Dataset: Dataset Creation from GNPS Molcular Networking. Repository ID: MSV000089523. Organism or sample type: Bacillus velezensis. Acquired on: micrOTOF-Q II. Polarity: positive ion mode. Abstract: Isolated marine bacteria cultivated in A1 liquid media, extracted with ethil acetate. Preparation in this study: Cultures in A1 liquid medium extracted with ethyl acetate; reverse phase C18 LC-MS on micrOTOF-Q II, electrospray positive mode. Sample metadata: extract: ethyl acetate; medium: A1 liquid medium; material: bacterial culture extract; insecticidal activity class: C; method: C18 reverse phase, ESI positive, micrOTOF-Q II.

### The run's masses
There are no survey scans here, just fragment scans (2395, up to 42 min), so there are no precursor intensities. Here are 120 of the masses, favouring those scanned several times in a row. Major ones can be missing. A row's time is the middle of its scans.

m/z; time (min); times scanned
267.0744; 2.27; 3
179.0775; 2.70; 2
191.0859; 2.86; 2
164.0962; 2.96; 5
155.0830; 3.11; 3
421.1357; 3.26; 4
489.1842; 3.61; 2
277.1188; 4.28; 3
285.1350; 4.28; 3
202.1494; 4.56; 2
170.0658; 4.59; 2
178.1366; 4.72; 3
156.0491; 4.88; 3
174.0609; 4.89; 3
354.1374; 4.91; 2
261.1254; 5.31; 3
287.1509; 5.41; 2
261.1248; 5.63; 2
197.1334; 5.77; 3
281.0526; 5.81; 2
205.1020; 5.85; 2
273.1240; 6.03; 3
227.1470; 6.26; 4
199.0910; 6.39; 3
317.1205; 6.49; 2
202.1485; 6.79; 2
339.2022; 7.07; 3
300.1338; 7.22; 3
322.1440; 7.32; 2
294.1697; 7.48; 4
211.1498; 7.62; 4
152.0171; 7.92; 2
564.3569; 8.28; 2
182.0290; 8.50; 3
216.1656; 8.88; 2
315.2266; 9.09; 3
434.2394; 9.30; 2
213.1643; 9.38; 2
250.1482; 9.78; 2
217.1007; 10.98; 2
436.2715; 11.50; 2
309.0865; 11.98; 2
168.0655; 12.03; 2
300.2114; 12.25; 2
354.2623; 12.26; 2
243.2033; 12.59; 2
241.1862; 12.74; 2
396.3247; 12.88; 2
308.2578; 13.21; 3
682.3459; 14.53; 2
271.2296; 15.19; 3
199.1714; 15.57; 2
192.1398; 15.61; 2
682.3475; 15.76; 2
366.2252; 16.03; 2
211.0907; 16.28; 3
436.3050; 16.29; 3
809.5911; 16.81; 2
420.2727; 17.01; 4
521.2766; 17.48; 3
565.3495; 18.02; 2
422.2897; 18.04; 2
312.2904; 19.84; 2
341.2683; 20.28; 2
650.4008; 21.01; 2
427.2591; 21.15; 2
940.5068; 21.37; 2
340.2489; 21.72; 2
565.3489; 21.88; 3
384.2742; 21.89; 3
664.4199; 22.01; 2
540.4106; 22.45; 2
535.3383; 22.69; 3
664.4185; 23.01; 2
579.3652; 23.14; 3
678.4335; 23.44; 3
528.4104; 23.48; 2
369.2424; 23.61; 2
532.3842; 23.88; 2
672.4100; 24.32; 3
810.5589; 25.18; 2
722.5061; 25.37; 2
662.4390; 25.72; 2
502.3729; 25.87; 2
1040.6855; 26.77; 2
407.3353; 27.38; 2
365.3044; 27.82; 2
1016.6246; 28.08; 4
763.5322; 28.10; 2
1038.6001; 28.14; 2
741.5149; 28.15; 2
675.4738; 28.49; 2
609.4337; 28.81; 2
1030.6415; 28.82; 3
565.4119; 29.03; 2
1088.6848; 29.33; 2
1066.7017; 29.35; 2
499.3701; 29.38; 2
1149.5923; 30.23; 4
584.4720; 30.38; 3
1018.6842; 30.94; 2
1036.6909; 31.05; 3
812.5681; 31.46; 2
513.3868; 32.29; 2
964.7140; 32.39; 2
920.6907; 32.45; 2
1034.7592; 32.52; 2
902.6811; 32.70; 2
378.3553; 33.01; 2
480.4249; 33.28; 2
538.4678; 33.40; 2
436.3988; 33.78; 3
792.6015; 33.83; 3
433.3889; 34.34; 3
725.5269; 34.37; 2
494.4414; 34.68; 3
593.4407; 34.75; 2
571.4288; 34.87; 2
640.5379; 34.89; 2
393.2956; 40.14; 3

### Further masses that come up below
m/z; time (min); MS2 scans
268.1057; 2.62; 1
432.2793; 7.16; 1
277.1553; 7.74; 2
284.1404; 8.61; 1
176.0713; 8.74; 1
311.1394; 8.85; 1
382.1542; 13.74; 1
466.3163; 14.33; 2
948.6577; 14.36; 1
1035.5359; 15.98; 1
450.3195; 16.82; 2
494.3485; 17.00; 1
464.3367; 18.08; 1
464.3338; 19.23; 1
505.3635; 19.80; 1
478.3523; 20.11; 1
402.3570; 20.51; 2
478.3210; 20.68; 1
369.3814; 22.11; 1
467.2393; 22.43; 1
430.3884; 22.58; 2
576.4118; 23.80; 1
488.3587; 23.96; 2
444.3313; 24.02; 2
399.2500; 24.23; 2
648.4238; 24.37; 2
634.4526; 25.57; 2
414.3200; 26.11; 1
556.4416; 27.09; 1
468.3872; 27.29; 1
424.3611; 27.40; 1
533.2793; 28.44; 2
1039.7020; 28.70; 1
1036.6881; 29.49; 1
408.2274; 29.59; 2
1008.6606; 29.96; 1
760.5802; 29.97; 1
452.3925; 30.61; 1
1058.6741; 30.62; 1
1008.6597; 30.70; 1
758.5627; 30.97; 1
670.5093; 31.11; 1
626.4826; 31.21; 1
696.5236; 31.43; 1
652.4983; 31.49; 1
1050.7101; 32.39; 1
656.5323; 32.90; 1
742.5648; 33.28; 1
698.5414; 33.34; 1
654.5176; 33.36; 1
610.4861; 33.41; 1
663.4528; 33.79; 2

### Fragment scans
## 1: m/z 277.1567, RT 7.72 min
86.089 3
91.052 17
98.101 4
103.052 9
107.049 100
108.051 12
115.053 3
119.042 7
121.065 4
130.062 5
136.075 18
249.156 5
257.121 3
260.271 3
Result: Likely Cyclo(Tyr-Leu), CC(C)CC1NC(=O)C(Cc2ccc(O)cc2)NC1=O or a close isomer (C15H20N2O3, [M+H]+). Class: Carboxylic acids and derivatives.
Fragment ions: m/z 249.156 C14H21N2O2+ (loss of CO); m/z 136.075 C8H10NO+ (loss of C7H11NO2); m/z 121.065 C8H9O+ (loss of C7H12N2O2); m/z 107.049 C7H7O+ (loss of C8H14N2O2); m/z 103.052 C8H7+ (loss of C7H14N2O3); m/z 91.052 C7H7+ (loss of C8H14N2O3)
Structure candidates for C15H20N2O3 [M+H]+, most likely first: 0.27 Cyclo(Tyr-Leu), CC(C)CC1NC(=O)C(Cc2ccc(O)cc2)NC1=O; 0.14 CCC(C)C1NC(=O)C(Cc2ccc(O)cc2)NC1=O; 0.59 other

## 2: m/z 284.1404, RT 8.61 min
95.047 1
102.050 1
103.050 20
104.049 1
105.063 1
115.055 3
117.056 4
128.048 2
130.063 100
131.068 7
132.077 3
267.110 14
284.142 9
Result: [M+H]+ of C16H17N3O2; a weak lead is cyclo(L-Trp-L-Pro), O=C1NC(Cc2c[nH]c3ccccc23)C(=O)N2CCCC12 or something close to it.
Fragment ions: m/z 267.110 C16H15N2O2+ (loss of NH3); m/z 130.063 C9H8N+ (loss of C7H10N2O2); m/z 103.050 C3H7N2O2+ (loss of C13H11N)
Structure candidates for C16H17N3O2 [M+H]+, most likely first: 0.44 cyclo(L-Trp-L-Pro), O=C1NC(Cc2c[nH]c3ccccc23)C(=O)N2CCCC12; 0.56 other

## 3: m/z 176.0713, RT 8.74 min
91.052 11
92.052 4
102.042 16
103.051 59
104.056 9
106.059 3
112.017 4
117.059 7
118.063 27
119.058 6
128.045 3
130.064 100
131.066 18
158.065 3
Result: [M+H]+ of C10H9NO2; best candidate, uncertain: Indole-3-acetic acid, O=C(O)Cc1c[nH]c2ccccc12. Class: Indoles and derivatives. A better scan would help confirm this.
Fragment ions: m/z 130.064 C9H8N+ (loss of CH2O2); m/z 118.063 C8H8N+ (loss of C2H2O2); m/z 91.052 C7H7+ (loss of C3H3NO2)
Structure candidates for C10H9NO2 [M+H]+, most likely first: 0.65 Indole-3-acetic acid, O=C(O)Cc1c[nH]c2ccccc12; 0.35 other

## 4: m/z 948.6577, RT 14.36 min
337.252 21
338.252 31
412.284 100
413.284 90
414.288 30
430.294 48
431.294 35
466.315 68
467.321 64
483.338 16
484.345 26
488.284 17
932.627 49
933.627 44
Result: Likely glycocholic acid, CC(CCC(=O)NCC(=O)O)C1CCC2C3C(O)CC4CC(O)CCC4(C)C3CC(O)C12C or a close isomer (C26H43NO6, [2M+NH4]+). Class: Steroids and steroid derivatives. Another ion of the same compound would help confirm this.
Fragment ions: m/z 338.252 C16H36NO6+; m/z 337.252 C24H33O+

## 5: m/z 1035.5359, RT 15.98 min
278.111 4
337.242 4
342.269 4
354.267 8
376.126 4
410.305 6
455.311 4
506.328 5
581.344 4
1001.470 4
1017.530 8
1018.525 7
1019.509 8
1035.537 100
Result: [M+H]+ of C47H74N10O16; a weak lead is Bacillomycin LC2, CC(C)CCCCCCCCCC1CC(O)=NC(CC(N)=O)C(O)=NC(Cc2ccc(O)cc2)C(O)=NC(CC(N)=O)C(O)=NC(CO)C(O)=NC(CCC(=O)O)C(O)=NC(CO)C(O)=NC(C(C)O)C(O)=N1 or something close to it.
Fragment ions: m/z 1035.537 C47H75N10O16+ (precursor); m/z 1019.509 C46H71N10O16+ (loss of CH4); m/z 1017.530 C47H73N10O15+ (loss of H2O); m/z 342.269 C14H32N9O+
Structure candidates for C47H74N10O16 [M+H]+, most likely first: 0.43 Bacillomycin LC2, CC(C)CCCCCCCCCC1CC(O)=NC(CC(N)=O)C(O)=NC(Cc2ccc(O)cc2)C(O)=NC(CC(N)=O)C(O)=NC(CO)C(O)=NC(CCC(=O)O)C(O)=NC(CO)C(O)=NC(C(C)O)C(O)=N1; 0.05 Bacillomycin Lc 1, CCC(C)CCCCCCCCC1CC(=O)NC(CC(N)=O)C(=O)NC(Cc2ccc(O)cc2)C(=O)NC(CC(N)=O)C(=O)NC(CO)C(=O)NC(CCC(=O)O)C(=O)NC(CO)C(=O)NC(C(C)O)C(=O)N1; 0.03 Bacillopeptin B1, CCCCCCCCCCCCC1CC(=O)NC(CC(N)=O)C(=O)NC(Cc2ccc(O)cc2)C(=O)NC(CC(N)=O)C(=O)NC(CO)C(=O)NC(CCC(=O)O)C(=O)NC(CO)C(=O)NC(C(C)O)C(=O)N1; 0.49 other

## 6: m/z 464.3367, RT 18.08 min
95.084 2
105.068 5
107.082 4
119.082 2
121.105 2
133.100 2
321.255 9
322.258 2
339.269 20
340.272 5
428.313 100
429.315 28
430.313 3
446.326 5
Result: Likely CC(CCC(=O)NCCC(=O)O)C1CCC2C3CCC4CC(O)CCC4(C)C3CC(O)C12C or a close isomer (C27H45NO5, [M+H]+). Class: Steroids and steroid derivatives.
Fragment ions: m/z 446.326 C27H44NO4+ (loss of H2O); m/z 428.313 C27H42NO3+ (loss of 2 H2O); m/z 339.269 C24H35O+; m/z 321.255 C24H33+; m/z 105.068 C8H9+

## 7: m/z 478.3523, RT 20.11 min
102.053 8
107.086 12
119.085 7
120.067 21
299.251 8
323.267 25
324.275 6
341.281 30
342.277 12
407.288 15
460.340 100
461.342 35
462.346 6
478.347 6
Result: [M+H]+ of C28H47NO5; a weak lead is threoninolithocholic acid, CC(O)C(NC(=O)CCC(C)C1CCC2C3CCC4CC(O)CCC4(C)C3CCC12C)C(=O)O or something close to it. Class: Steroids and steroid derivatives.
Fragment ions: m/z 478.347 C28H48NO5+ (precursor); m/z 460.340 C28H46NO4+ (loss of H2O); m/z 407.288 C28H39O2+; m/z 342.277 C23H36NO+ (loss of C5H12O4); m/z 341.281 C24H37O+ (loss of C4H11NO4); m/z 120.067 C4H10NO3+; m/z 119.085 C9H11+; m/z 107.086 C8H11+; m/z 102.053 C4H8NO2+
Structure candidates for C28H47NO5 [M+H]+, most likely first: 0.35 threoninolithocholic acid, CC(O)C(NC(=O)CCC(C)C1CCC2C3CCC4CC(O)CCC4(C)C3CCC12C)C(=O)O; 0.65 other

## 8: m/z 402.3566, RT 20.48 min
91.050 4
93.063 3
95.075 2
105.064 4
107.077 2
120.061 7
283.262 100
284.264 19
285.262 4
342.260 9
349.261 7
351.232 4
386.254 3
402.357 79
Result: [M]+ of C23H48NO4; a weak lead is 2-hexadecanoyloxyethyl-bis(2-hydroxyethyl)-methylazanium, CCCCCCCCCCCCCCCC(=O)OCC[N+](C)(CCO)CCO or something close to it. A better scan would help confirm this.
Fragment ions: m/z 402.357 C23H48NO4+ (precursor); m/z 283.262 C18H35O2+ (loss of C5H13NO2)

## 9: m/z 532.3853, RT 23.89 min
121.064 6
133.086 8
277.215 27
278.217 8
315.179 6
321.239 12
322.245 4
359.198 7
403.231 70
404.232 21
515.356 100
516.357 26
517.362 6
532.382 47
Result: [M+NH4]+ of C28H50O8; best candidate, uncertain: CC(C)(C)CC(C)(C)c1ccc(OCCOCCOCCOCCOCCOCCOCCO)cc1. Class: Benzene and substituted derivatives.
Fragment ions: m/z 532.382 C28H54NO8+ (precursor); m/z 515.356 C28H51O8+ (loss of NH3); m/z 403.231 C20H35O8+ (loss of C8H19N); m/z 315.179 C16H27O6+; m/z 277.215 C18H29O2+; m/z 121.064 C8H9O+
Structure candidates for C28H50O8 [M+NH4]+, most likely first: 0.63 CC(C)(C)CC(C)(C)c1ccc(OCCOCCOCCOCCOCCOCCOCCO)cc1; 0.03 CCCCCC(C)(C)c1ccc(OCCOCCOCCOCCOCCOCCOCCO)cc1; 0.34 other

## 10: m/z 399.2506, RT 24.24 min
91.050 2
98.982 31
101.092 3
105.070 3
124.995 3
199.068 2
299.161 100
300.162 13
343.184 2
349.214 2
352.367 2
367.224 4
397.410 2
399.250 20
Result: [M+H]+ of C18H39O7P: Tri(butoxyethyl)phosphate, CCCCOCCOP(=O)(OCCOCCCC)OCCOCCCC, or an isomer much like it. Class: Organic phosphoric acids and derivatives.
Fragment ions: m/z 399.250 C18H40O7P+ (precursor); m/z 299.161 C12H28O6P+ (loss of C6H12O)
Structure candidates for C18H39O7P [M+H]+, most likely first: 0.64 Tri(butoxyethyl)phosphate, CCCCOCCOP(=O)(OCCOCCCC)OCCOCCCC; 0.10 tris[1-(2-methylpropoxy)ethyl] phosphate, CC(C)COC(C)OP(=O)(OC(C)OCC(C)C)OC(C)OCC(C)C; 0.26 other

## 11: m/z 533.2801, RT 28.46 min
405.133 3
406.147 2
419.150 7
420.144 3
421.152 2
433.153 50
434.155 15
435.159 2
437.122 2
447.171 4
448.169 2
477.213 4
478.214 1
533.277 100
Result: [M+H]+ of 2-Anilino-3-methyl-6-(dibutylamino)fluoran (C35H36N2O3); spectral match. C(CC)CN(CCCC)c1ccc2c(c1)Oc1cc(C)c(Nc3ccccc3)cc1C21OC(=O)c2ccccc21. Belongs to Benzopyrans.
Fragment ions: m/z 533.277 C35H37N2O3+ (precursor); m/z 477.213 C31H29N2O3+ (loss of C4H8); m/z 447.171 C29H23N2O3+ (loss of C6H14); m/z 433.153 C28H21N2O3+ (loss of C7H16)

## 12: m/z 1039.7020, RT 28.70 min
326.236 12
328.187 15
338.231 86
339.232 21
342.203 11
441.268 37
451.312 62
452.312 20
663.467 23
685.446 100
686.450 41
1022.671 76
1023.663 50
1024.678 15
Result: Likely Surfactin B, CC(C)CCCCCCCCC1CC(=O)NC(CCC(=O)O)C(=O)NC(CC(C)C)C(=O)NC(CC(C)C)C(=O)NC(C(C)C)C(=O)NC(CC(=O)O)C(=O)NC(CC(C)C)C(=O)NC(CC(C)C)C(=O)O1 or a close isomer (C52H91N7O13, [M+NH4]+). Class: Peptidomimetics.
Fragment ions: m/z 1023.663 C51H91N8O13+ (loss of CH4); m/z 1022.671 C52H92N7O13+ (loss of NH3)
Structure candidates for C52H91N7O13 [M+NH4]+, most likely first: 0.20 Surfactin B, CC(C)CCCCCCCCC1CC(=O)NC(CCC(=O)O)C(=O)NC(CC(C)C)C(=O)NC(CC(C)C)C(=O)NC(C(C)C)C(=O)NC(CC(=O)O)C(=O)NC(CC(C)C)C(=O)NC(CC(C)C)C(=O)O1; 0.10 Surfactin, CCCCCCCCCCCC1CC(=O)NC(CCC(=O)O)C(=O)NC(CC(C)C)C(=O)NC(CC(C)C)C(=O)NC(C(C)C)C(=O)NC(CC(=O)O)C(=O)NC(CC(C)C)C(=O)NC(CC(C)C)C(=O)O1; 0.08 CCC(C)C1NC(=O)C(CC(C)C)NC(=O)C(CC(=O)O)NC(=O)C(C(C)C)NC(=O)C(CC(C)C)NC(=O)C(CC(C)C)NC(=O)C(CCC(=O)O)NC(=O)CC(CCCCCCCCC(C)C)OC1=O; 0.04 CCC(C)CCCCCCCC1CC(=O)NC(CCC(=O)O)C(=O)NC(CC(C)C)C(=O)NC(CC(C)C)C(=O)NC(C(C)C)C(=O)NC(CC(=O)O)C(=O)NC(CC(C)C)C(=O)NC(CC(C)C)C(=O)O1; 0.04 CC(C)CCCCCCCCCC1CC(=O)NC(CC(=O)O)C(=O)NC(CC(C)C)C(=O)NC(CC(C)C)C(=O)NC(C(C)C)C(=O)NC(C(C)C)C(=O)NC(CCC(=O)O)C(=O)NC(CC(C)C)C(=O)O1; 0.54 other

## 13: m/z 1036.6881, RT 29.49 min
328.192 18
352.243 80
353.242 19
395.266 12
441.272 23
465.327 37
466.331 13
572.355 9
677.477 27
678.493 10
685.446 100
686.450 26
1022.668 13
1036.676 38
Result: Likely Surfactin C, CC(C)CCCCCCCCCC1CC(O)=NC(CCC(=O)O)C(O)=NC(CC(C)C)C(O)=NC(CC(C)C)C(O)=NC(C(C)C)C(O)=NC(CC(=O)O)C(O)=NC(CC(C)C)C(O)=NC(CC(C)C)C(=O)O1 or a close isomer (C53H93N7O13, [M+H]+). Class: Peptidomimetics.
Fragment ions: m/z 1036.676 C53H94N7O13+ (precursor); m/z 1022.668 C52H92N7O13+ (loss of CH2)
Structure candidates for C53H93N7O13 [M+H]+, most likely first: 0.44 Surfactin C, CC(C)CCCCCCCCCC1CC(O)=NC(CCC(=O)O)C(O)=NC(CC(C)C)C(O)=NC(CC(C)C)C(O)=NC(C(C)C)C(O)=NC(CC(=O)O)C(O)=NC(CC(C)C)C(O)=NC(CC(C)C)C(=O)O1; 0.05 CCC(C)CCCCCCCCC1CC(O)=NC(CCC(=O)O)C(O)=NC(CC(C)C)C(O)=NC(CC(C)C)C(O)=NC(C(C)C)C(O)=NC(CC(=O)O)C(O)=NC(CC(C)C)C(O)=NC(CC(C)C)C(=O)O1; 0.03 Anteiso-C15 Ile2,7 surfactin, CCC(C)CCCCCCCCC1CC(=O)NC(CCC(=O)O)C(=O)NC(C(C)CC)C(=O)NC(CC(C)C)C(=O)NC(C(C)C)C(=O)NC(CC(=O)O)C(=O)NC(CC(C)C)C(=O)NC(C(C)CC)C(=O)O1; 0.03 Esperin, CCCCCCCCCCCCC1CC(=O)NC(CCC(=O)O)C(=O)NC(CC(C)C)C(=O)NC(CC(C)C)C(=O)NC(C(C)C)C(=O)NC(C(=O)NC(CC(C)C)C(=O)NC(CC(C)C)C(=O)O)CC(=O)O1; 0.45 other

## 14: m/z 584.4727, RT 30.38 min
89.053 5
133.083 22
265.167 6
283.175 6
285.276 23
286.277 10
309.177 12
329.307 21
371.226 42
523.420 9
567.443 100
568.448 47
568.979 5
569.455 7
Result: [M+NH4]+ of C30H62O9; a weak lead is CCCCCCCCCCCCCCOCCOCCOCCOCCOCCOCCOCCOCCO or something close to it. Class: Organooxygen compounds.
Fragment ions: m/z 567.443 C30H63O9+ (loss of NH3); m/z 523.420 C28H59O8+ (loss of C2H7NO); m/z 371.226 C16H35O9+; m/z 285.276 C18H37O2+; m/z 283.175 C12H27O7+

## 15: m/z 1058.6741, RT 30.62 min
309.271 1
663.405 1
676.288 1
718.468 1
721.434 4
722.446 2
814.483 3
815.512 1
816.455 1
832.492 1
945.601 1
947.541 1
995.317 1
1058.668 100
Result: [M+Na]+ of C53H93N7O13; a weak lead is CCC(C)CCCCCCCCC1CC(O)=NC(CCC(=O)O)C(O)=NC(CC(C)C)C(O)=NC(CC(C)C)C(O)=NC(C(C)C)C(O)=NC(CC(=O)O)C(O)=NC(CC(C)C)C(O)=NC(CC(C)C)C(=O)O1 or something close to it. Class: Peptidomimetics.

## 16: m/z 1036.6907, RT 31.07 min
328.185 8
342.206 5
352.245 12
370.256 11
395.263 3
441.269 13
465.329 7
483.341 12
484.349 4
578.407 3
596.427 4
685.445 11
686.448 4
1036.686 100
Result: [M+H]+ of C53H93N7O13; a weak lead is Pumilacidin B, CC(C)CCCCCCCCCC1CC(=O)NC(CCC(=O)O)C(=O)NC(CC(C)C)C(=O)NC(CC(C)C)C(=O)NC(CC(C)C)C(=O)NC(CC(=O)O)C(=O)NC(CC(C)C)C(=O)NC(C(C)C)C(=O)O1 or something close to it.

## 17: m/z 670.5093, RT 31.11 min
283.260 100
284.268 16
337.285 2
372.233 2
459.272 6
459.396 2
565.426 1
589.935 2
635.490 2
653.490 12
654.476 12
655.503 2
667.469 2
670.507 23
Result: [M+NH4]+ of C34H68O11; a weak lead is CCCCCCCCCCCCCCCC(=O)OCCOCCOCCOCCOCCOCCOCCOCCOCCO or something close to it. Class: Fatty Acyls.
Fragment ions: m/z 670.507 C34H72NO11+ (precursor); m/z 654.476 C33H68NO11+ (loss of CH4); m/z 283.260 C18H35O2+

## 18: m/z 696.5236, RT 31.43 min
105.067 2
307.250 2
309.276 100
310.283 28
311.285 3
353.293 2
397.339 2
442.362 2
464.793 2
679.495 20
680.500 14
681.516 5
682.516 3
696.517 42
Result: [M+NH4]+ of C36H70O11; a weak lead is CCCCCCCCC=CCCCCCCCC(=O)OCCOCCOCCOCCOCCOCCOCCOCCOCCO or something close to it.
Fragment ions: m/z 696.517 C36H74NO11+ (precursor); m/z 679.495 C36H71O11+ (loss of NH3); m/z 309.276 C20H37O2+

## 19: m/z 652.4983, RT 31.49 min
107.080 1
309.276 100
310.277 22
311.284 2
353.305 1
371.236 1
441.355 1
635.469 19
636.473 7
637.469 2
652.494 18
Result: [M+NH4]+ of C34H66O10; a weak lead is CCCCCCCCC=CCCCCCCCC(=O)OCCOCCOCCOCCOCCOCCOCCOCCO or something close to it. Class: Fatty Acyls.
Fragment ions: m/z 652.494 C34H70NO10+ (precursor); m/z 635.469 C34H67O10+ (loss of NH3); m/z 309.276 C20H37O2+

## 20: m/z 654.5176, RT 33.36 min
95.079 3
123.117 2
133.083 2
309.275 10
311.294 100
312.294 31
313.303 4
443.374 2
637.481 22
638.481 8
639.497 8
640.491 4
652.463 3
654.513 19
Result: [M+NH4]+ of C34H68O10; a weak lead is CCCCCCCCCCCCCCCCCC(=O)OCCOCCOCCOCCOCCOCCOCCOCCO or something close to it. Class: Fatty Acyls.
Fragment ions: m/z 654.513 C34H72NO10+ (precursor); m/z 638.481 C33H68NO10+ (loss of CH4); m/z 637.481 C34H69O10+ (loss of NH3); m/z 311.294 C20H39O2+; m/z 309.275 C20H37O2+

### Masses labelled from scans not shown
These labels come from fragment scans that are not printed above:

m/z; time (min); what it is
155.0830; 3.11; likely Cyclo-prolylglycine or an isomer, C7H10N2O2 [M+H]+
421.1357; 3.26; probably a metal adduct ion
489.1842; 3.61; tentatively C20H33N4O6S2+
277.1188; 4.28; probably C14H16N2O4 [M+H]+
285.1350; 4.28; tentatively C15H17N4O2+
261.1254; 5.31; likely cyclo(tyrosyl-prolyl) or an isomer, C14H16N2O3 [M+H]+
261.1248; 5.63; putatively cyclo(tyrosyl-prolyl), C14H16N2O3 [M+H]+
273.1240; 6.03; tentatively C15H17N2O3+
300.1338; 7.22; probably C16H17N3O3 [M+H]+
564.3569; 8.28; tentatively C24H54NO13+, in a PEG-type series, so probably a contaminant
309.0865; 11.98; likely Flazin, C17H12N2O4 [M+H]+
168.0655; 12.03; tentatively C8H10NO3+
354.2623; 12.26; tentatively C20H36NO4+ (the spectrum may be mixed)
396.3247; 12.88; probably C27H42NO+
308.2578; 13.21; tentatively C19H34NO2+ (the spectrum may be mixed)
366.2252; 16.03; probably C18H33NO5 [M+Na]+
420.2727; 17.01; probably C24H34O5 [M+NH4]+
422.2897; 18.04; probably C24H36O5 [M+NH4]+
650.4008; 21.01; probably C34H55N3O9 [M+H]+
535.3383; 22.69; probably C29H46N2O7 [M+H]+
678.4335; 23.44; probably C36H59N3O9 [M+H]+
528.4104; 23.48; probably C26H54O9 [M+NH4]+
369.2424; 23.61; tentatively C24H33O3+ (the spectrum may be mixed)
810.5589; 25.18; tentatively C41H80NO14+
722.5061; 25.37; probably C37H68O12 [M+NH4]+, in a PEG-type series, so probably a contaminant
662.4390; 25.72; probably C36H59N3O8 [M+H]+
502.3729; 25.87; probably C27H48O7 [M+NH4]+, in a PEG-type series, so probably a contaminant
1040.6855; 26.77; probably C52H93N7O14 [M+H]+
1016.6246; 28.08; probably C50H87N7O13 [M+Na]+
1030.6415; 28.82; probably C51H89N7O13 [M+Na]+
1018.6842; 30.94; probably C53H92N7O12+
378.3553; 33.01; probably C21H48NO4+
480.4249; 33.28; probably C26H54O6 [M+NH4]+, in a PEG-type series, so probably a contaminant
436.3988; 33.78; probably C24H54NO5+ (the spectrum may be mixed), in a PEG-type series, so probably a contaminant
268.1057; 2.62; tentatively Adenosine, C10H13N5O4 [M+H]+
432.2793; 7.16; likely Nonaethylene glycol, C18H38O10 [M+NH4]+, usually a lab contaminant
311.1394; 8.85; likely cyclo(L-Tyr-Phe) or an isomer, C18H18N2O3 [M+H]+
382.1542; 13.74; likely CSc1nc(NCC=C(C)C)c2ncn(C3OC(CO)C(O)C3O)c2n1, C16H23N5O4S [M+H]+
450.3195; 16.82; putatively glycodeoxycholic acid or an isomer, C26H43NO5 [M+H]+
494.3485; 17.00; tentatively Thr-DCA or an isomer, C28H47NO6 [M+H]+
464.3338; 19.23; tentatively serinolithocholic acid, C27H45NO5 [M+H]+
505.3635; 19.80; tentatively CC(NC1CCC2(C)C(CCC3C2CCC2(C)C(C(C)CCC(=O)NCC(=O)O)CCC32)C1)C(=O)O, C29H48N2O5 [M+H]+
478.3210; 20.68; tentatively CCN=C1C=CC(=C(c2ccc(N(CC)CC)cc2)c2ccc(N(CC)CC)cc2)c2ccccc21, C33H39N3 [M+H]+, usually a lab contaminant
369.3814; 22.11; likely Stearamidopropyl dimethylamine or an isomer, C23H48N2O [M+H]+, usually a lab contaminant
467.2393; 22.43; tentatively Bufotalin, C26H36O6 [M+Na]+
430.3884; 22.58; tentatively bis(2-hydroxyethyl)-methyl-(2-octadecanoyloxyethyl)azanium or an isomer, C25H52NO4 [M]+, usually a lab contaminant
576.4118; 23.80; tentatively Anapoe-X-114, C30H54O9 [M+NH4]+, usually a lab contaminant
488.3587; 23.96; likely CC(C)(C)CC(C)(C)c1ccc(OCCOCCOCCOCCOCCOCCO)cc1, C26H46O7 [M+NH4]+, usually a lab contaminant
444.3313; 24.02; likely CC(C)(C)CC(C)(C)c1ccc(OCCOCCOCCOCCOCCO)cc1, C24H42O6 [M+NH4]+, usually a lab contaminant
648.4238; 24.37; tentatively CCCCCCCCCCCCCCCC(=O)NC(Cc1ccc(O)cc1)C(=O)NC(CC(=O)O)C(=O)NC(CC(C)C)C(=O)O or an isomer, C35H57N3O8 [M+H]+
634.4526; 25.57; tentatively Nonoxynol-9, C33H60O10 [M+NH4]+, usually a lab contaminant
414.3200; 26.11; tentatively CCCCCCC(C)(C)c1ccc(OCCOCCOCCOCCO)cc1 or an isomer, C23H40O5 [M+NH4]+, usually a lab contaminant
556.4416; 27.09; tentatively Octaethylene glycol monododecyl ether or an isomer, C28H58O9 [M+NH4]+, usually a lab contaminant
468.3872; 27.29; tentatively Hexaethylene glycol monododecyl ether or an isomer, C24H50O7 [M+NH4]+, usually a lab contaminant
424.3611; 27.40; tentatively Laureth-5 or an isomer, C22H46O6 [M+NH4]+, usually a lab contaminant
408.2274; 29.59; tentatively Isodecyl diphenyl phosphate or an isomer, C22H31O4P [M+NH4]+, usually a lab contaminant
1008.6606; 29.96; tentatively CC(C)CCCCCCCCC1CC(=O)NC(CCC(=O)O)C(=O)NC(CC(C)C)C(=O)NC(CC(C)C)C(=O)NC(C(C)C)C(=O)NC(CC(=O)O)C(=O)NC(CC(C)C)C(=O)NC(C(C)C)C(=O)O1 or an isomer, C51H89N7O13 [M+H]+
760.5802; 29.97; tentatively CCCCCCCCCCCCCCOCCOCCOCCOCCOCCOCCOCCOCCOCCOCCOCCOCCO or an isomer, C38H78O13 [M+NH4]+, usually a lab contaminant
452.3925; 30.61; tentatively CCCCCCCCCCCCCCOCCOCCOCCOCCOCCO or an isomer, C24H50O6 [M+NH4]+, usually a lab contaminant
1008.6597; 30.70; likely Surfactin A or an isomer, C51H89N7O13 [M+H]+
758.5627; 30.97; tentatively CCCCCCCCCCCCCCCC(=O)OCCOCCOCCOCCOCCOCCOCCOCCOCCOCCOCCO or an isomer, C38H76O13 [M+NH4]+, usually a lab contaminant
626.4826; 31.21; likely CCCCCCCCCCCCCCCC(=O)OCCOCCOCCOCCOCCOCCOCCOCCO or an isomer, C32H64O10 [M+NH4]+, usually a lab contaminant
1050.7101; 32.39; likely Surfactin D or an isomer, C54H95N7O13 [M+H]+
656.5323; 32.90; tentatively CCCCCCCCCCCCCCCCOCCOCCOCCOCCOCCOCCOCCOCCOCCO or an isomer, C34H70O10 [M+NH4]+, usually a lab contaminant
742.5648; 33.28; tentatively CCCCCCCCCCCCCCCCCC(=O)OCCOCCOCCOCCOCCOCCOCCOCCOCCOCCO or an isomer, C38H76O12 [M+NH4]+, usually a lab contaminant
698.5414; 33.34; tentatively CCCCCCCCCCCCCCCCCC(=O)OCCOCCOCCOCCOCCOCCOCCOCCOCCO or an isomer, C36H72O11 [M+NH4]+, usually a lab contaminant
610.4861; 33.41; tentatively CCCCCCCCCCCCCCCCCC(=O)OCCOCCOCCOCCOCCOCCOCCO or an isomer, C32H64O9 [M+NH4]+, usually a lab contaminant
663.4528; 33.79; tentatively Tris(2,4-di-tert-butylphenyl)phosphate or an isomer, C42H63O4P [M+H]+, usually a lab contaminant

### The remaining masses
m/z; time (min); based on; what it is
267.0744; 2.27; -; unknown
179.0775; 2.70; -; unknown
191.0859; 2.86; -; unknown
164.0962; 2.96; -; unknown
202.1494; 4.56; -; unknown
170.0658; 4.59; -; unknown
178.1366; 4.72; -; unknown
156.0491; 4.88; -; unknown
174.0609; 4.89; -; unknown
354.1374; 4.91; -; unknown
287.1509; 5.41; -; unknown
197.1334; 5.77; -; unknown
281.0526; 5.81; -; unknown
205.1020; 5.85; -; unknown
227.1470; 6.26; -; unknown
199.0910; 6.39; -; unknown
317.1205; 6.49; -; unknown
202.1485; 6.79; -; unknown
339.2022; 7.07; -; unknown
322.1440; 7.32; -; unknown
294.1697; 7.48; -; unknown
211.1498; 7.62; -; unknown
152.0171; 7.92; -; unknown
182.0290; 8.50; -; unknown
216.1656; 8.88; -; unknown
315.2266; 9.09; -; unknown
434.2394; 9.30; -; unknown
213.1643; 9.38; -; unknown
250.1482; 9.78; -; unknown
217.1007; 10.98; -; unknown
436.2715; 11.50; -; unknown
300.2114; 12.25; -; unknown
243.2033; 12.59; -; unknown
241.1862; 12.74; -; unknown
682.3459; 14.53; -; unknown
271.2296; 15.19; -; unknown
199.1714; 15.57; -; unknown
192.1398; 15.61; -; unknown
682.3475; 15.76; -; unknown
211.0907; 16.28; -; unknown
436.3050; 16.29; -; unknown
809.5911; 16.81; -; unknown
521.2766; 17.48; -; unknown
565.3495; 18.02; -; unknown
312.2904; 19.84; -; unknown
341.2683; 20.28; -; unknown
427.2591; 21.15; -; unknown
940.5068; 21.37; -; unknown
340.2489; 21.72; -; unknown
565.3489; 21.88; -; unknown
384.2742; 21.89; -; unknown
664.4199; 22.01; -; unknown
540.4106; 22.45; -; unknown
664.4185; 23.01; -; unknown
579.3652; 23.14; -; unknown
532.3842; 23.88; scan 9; tentatively CC(C)(C)CC(C)(C)c1ccc(OCCOCCOCCOCCOCCOCCOCCO)cc1, C28H50O8 [M+NH4]+, usually a lab contaminant
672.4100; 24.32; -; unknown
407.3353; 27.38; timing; probably [M+H]+ of the molecule that gives 424.3611 (tentatively Laureth-5 or an isomer), usually a lab contaminant
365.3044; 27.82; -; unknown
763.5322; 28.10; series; likely an ethoxylated polymer, in a series 44.026 Da apart in neutral mass
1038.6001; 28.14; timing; probably [M+2Na-H]+ of the molecule that gives 1016.6246 (C50H87N7O13)
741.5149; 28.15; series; likely an ethoxylated polymer, in a series 44.026 Da apart in neutral mass
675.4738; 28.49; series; likely an ethoxylated polymer, in a series 44.026 Da apart in neutral mass
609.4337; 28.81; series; likely an ethoxylated polymer, in a series 44.026 Da apart in neutral mass
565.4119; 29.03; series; likely an ethoxylated polymer, in a series 44.026 Da apart in neutral mass
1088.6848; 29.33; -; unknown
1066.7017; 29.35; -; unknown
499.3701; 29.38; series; likely an ethoxylated polymer, in a series 44.026 Da apart in neutral mass
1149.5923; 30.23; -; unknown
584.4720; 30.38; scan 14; tentatively CCCCCCCCCCCCCCOCCOCCOCCOCCOCCOCCOCCOCCO or an isomer, C30H62O9 [M+NH4]+, usually a lab contaminant
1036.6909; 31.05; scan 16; tentatively Pumilacidin B or an isomer, C53H93N7O13 [M+H]+
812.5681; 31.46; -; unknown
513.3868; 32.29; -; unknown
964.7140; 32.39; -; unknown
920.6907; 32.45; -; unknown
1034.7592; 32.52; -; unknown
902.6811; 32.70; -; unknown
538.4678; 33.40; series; likely an ethoxylated polymer, in a series 44.026 Da apart in neutral mass
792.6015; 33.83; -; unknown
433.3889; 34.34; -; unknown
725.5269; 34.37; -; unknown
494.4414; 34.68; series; likely an ethoxylated polymer, in a series 44.026 Da apart in neutral mass
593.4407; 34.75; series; likely an ethoxylated polymer, in a series 44.026 Da apart in neutral mass
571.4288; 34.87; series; likely an ethoxylated polymer, in a series 44.026 Da apart in neutral mass
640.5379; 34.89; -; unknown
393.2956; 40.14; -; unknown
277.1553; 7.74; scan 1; likely Cyclo(Tyr-Leu) or an isomer, C15H20N2O3 [M+H]+
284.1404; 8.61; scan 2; tentatively cyclo(L-Trp-L-Pro) or an isomer, C16H17N3O2 [M+H]+
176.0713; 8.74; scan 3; tentatively Indole-3-acetic acid, C10H9NO2 [M+H]+
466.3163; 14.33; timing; probably [M+H]+ of the molecule that gives 948.6577 (likely glycocholic acid or an isomer)
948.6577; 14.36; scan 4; likely glycocholic acid or an isomer, C26H43NO6 [2M+NH4]+
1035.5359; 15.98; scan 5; tentatively Bacillomycin LC2 or an isomer, C47H74N10O16 [M+H]+
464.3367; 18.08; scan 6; likely CC(CCC(=O)NCCC(=O)O)C1CCC2C3CCC4CC(O)CCC4(C)C3CC(O)C12C or an isomer, C27H45NO5 [M+H]+
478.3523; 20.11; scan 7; tentatively threoninolithocholic acid or an isomer, C28H47NO5 [M+H]+
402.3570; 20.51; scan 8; tentatively 2-hexadecanoyloxyethyl-bis(2-hydroxyethyl)-methylazanium or an isomer, C23H48NO4 [M]+, usually a lab contaminant
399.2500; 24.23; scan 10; Tri(butoxyethyl)phosphate or an isomer, C18H39O7P [M+H]+, usually a lab contaminant
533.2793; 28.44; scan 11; putatively 2-Anilino-3-methyl-6-(dibutylamino)fluoran, C35H36N2O3 [M+H]+, usually a lab contaminant
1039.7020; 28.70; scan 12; likely Surfactin B or an isomer, C52H91N7O13 [M+NH4]+
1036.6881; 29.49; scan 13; likely Surfactin C or an isomer, C53H93N7O13 [M+H]+
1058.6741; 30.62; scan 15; tentatively CCC(C)CCCCCCCCC1CC(O)=NC(CCC(=O)O)C(O)=NC(CC(C)C)C(O)=NC(CC(C)C)C(O)=NC(C(C)C)C(O)=NC(CC(=O)O)C(O)=NC(CC(C)C)C(O)=NC(CC(C)C)C(=O)O1 or an isomer, C53H93N7O13 [M+Na]+
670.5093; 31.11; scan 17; tentatively CCCCCCCCCCCCCCCC(=O)OCCOCCOCCOCCOCCOCCOCCOCCOCCO or an isomer, C34H68O11 [M+NH4]+, usually a lab contaminant
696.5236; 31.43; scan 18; tentatively CCCCCCCCC=CCCCCCCCC(=O)OCCOCCOCCOCCOCCOCCOCCOCCOCCO or an isomer, C36H70O11 [M+NH4]+, usually a lab contaminant
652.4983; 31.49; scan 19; tentatively CCCCCCCCC=CCCCCCCCC(=O)OCCOCCOCCOCCOCCOCCOCCOCCO or an isomer, C34H66O10 [M+NH4]+, usually a lab contaminant
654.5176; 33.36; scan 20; tentatively CCCCCCCCCCCCCCCCCC(=O)OCCOCCOCCOCCOCCOCCOCCOCCO or an isomer, C34H68O10 [M+NH4]+, usually a lab contaminant

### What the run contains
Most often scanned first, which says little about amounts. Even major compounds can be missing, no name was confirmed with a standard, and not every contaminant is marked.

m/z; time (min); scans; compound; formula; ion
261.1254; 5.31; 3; likely cyclo(tyrosyl-prolyl) or an isomer; C14H16N2O3; [M+H]+
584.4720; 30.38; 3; tentatively CCCCCCCCCCCCCCOCCOCCOCCOCCOCCOCCOCCOCCO or an isomer, usually a lab contaminant; C30H62O9; [M+NH4]+
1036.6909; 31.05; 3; tentatively Pumilacidin B or an isomer; C53H93N7O13; [M+H]+
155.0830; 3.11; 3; likely Cyclo-prolylglycine or an isomer; C7H10N2O2; [M+H]+
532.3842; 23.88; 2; tentatively CC(C)(C)CC(C)(C)c1ccc(OCCOCCOCCOCCOCCOCCOCCO)cc1, usually a lab contaminant; C28H50O8; [M+NH4]+
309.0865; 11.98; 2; likely Flazin; C17H12N2O4; [M+H]+
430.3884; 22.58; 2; tentatively bis(2-hydroxyethyl)-methyl-(2-octadecanoyloxyethyl)azanium or an isomer, usually a lab contaminant; C25H52NO4; [M]+
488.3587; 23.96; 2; likely CC(C)(C)CC(C)(C)c1ccc(OCCOCCOCCOCCOCCOCCO)cc1, usually a lab contaminant; C26H46O7; [M+NH4]+
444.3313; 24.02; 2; likely CC(C)(C)CC(C)(C)c1ccc(OCCOCCOCCOCCOCCO)cc1, usually a lab contaminant; C24H42O6; [M+NH4]+
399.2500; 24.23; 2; Tri(butoxyethyl)phosphate or an isomer, usually a lab contaminant; C18H39O7P; [M+H]+
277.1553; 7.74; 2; likely Cyclo(Tyr-Leu) or an isomer; C15H20N2O3; [M+H]+
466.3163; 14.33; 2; likely glycocholic acid or an isomer; C26H43NO6; probably [M+H]+
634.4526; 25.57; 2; tentatively Nonoxynol-9, usually a lab contaminant; C33H60O10; [M+NH4]+
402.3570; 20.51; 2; tentatively 2-hexadecanoyloxyethyl-bis(2-hydroxyethyl)-methylazanium or an isomer, usually a lab contaminant; C23H48NO4; [M]+
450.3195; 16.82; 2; putatively glycodeoxycholic acid or an isomer; C26H43NO5; [M+H]+
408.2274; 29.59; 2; tentatively Isodecyl diphenyl phosphate or an isomer, usually a lab contaminant; C22H31O4P; [M+NH4]+
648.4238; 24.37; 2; tentatively CCCCCCCCCCCCCCCC(=O)NC(Cc1ccc(O)cc1)C(=O)NC(CC(=O)O)C(=O)NC(CC(C)C)C(=O)O or an isomer; C35H57N3O8; [M+H]+
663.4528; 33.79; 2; tentatively Tris(2,4-di-tert-butylphenyl)phosphate or an isomer, usually a lab contaminant; C42H63O4P; [M+H]+
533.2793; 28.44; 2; putatively 2-Anilino-3-methyl-6-(dibutylamino)fluoran, usually a lab contaminant; C35H36N2O3; [M+H]+
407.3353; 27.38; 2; tentatively Laureth-5 or an isomer, usually a lab contaminant; C22H46O6; probably [M+H]+
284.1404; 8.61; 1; tentatively cyclo(L-Trp-L-Pro) or an isomer; C16H17N3O2; [M+H]+
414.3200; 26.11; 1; tentatively CCCCCCC(C)(C)c1ccc(OCCOCCOCCOCCO)cc1 or an isomer, usually a lab contaminant; C23H40O5; [M+NH4]+
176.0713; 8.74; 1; tentatively Indole-3-acetic acid; C10H9NO2; [M+H]+
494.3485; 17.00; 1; tentatively Thr-DCA or an isomer; C28H47NO6; [M+H]+
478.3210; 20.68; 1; tentatively CCN=C1C=CC(=C(c2ccc(N(CC)CC)cc2)c2ccc(N(CC)CC)cc2)c2ccccc21, usually a lab contaminant; C33H39N3; [M+H]+
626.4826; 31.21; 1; likely CCCCCCCCCCCCCCCC(=O)OCCOCCOCCOCCOCCOCCOCCOCCO or an isomer, usually a lab contaminant; C32H64O10; [M+NH4]+
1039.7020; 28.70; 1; likely Surfactin B or an isomer; C52H91N7O13; [M+NH4]+
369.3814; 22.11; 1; likely Stearamidopropyl dimethylamine or an isomer, usually a lab contaminant; C23H48N2O; [M+H]+
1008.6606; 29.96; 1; tentatively CC(C)CCCCCCCCC1CC(=O)NC(CCC(=O)O)C(=O)NC(CC(C)C)C(=O)NC(CC(C)C)C(=O)NC(C(C)C)C(=O)NC(CC(=O)O)C(=O)NC(CC(C)C)C(=O)NC(C(C)C)C(=O)O1 or an isomer; C51H89N7O13; [M+H]+
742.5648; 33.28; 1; tentatively CCCCCCCCCCCCCCCCCC(=O)OCCOCCOCCOCCOCCOCCOCCOCCOCCOCCO or an isomer, usually a lab contaminant; C38H76O12; [M+NH4]+
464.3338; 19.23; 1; tentatively serinolithocholic acid; C27H45NO5; [M+H]+
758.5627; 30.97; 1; tentatively CCCCCCCCCCCCCCCC(=O)OCCOCCOCCOCCOCCOCCOCCOCCOCCOCCOCCO or an isomer, usually a lab contaminant; C38H76O13; [M+NH4]+
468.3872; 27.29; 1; tentatively Hexaethylene glycol monododecyl ether or an isomer, usually a lab contaminant; C24H50O7; [M+NH4]+
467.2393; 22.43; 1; tentatively Bufotalin; C26H36O6; [M+Na]+
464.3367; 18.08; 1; likely CC(CCC(=O)NCCC(=O)O)C1CCC2C3CCC4CC(O)CCC4(C)C3CC(O)C12C or an isomer; C27H45NO5; [M+H]+
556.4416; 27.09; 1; tentatively Octaethylene glycol monododecyl ether or an isomer, usually a lab contaminant; C28H58O9; [M+NH4]+
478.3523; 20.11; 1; tentatively threoninolithocholic acid or an isomer; C28H47NO5; [M+H]+
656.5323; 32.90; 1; tentatively CCCCCCCCCCCCCCCCOCCOCCOCCOCCOCCOCCOCCOCCOCCO or an isomer, usually a lab contaminant; C34H70O10; [M+NH4]+
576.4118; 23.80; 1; tentatively Anapoe-X-114, usually a lab contaminant; C30H54O9; [M+NH4]+
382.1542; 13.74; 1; likely CSc1nc(NCC=C(C)C)c2ncn(C3OC(CO)C(O)C3O)c2n1; C16H23N5O4S; [M+H]+
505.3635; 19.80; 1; tentatively CC(NC1CCC2(C)C(CCC3C2CCC2(C)C(C(C)CCC(=O)NCC(=O)O)CCC32)C1)C(=O)O; C29H48N2O5; [M+H]+
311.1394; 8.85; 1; likely cyclo(L-Tyr-Phe) or an isomer; C18H18N2O3; [M+H]+
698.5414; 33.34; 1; tentatively CCCCCCCCCCCCCCCCCC(=O)OCCOCCOCCOCCOCCOCCOCCOCCOCCO or an isomer, usually a lab contaminant; C36H72O11; [M+NH4]+
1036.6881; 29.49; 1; likely Surfactin C or an isomer; C53H93N7O13; [M+H]+
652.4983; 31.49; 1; tentatively CCCCCCCCC=CCCCCCCCC(=O)OCCOCCOCCOCCOCCOCCOCCOCCO or an isomer, usually a lab contaminant; C34H66O10; [M+NH4]+
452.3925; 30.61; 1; tentatively CCCCCCCCCCCCCCOCCOCCOCCOCCOCCO or an isomer, usually a lab contaminant; C24H50O6; [M+NH4]+
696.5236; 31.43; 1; tentatively CCCCCCCCC=CCCCCCCCC(=O)OCCOCCOCCOCCOCCOCCOCCOCCOCCO or an isomer, usually a lab contaminant; C36H70O11; [M+NH4]+
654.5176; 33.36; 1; tentatively CCCCCCCCCCCCCCCCCC(=O)OCCOCCOCCOCCOCCOCCOCCOCCO or an isomer, usually a lab contaminant; C34H68O10; [M+NH4]+
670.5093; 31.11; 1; tentatively CCCCCCCCCCCCCCCC(=O)OCCOCCOCCOCCOCCOCCOCCOCCOCCO or an isomer, usually a lab contaminant; C34H68O11; [M+NH4]+
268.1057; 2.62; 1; tentatively Adenosine; C10H13N5O4; [M+H]+
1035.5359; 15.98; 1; tentatively Bacillomycin LC2 or an isomer; C47H74N10O16; [M+H]+
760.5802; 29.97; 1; tentatively CCCCCCCCCCCCCCOCCOCCOCCOCCOCCOCCOCCOCCOCCOCCOCCOCCO or an isomer, usually a lab contaminant; C38H78O13; [M+NH4]+
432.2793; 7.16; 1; likely Nonaethylene glycol, usually a lab contaminant; C18H38O10; [M+NH4]+
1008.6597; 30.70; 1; likely Surfactin A or an isomer; C51H89N7O13; [M+H]+
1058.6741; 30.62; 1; tentatively CCC(C)CCCCCCCCC1CC(O)=NC(CCC(=O)O)C(O)=NC(CC(C)C)C(O)=NC(CC(C)C)C(O)=NC(C(C)C)C(O)=NC(CC(=O)O)C(O)=NC(CC(C)C)C(O)=NC(CC(C)C)C(=O)O1 or an isomer; C53H93N7O13; [M+Na]+
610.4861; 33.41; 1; tentatively CCCCCCCCCCCCCCCCCC(=O)OCCOCCOCCOCCOCCOCCOCCO or an isomer, usually a lab contaminant; C32H64O9; [M+NH4]+
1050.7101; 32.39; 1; likely Surfactin D or an isomer; C54H95N7O13; [M+H]+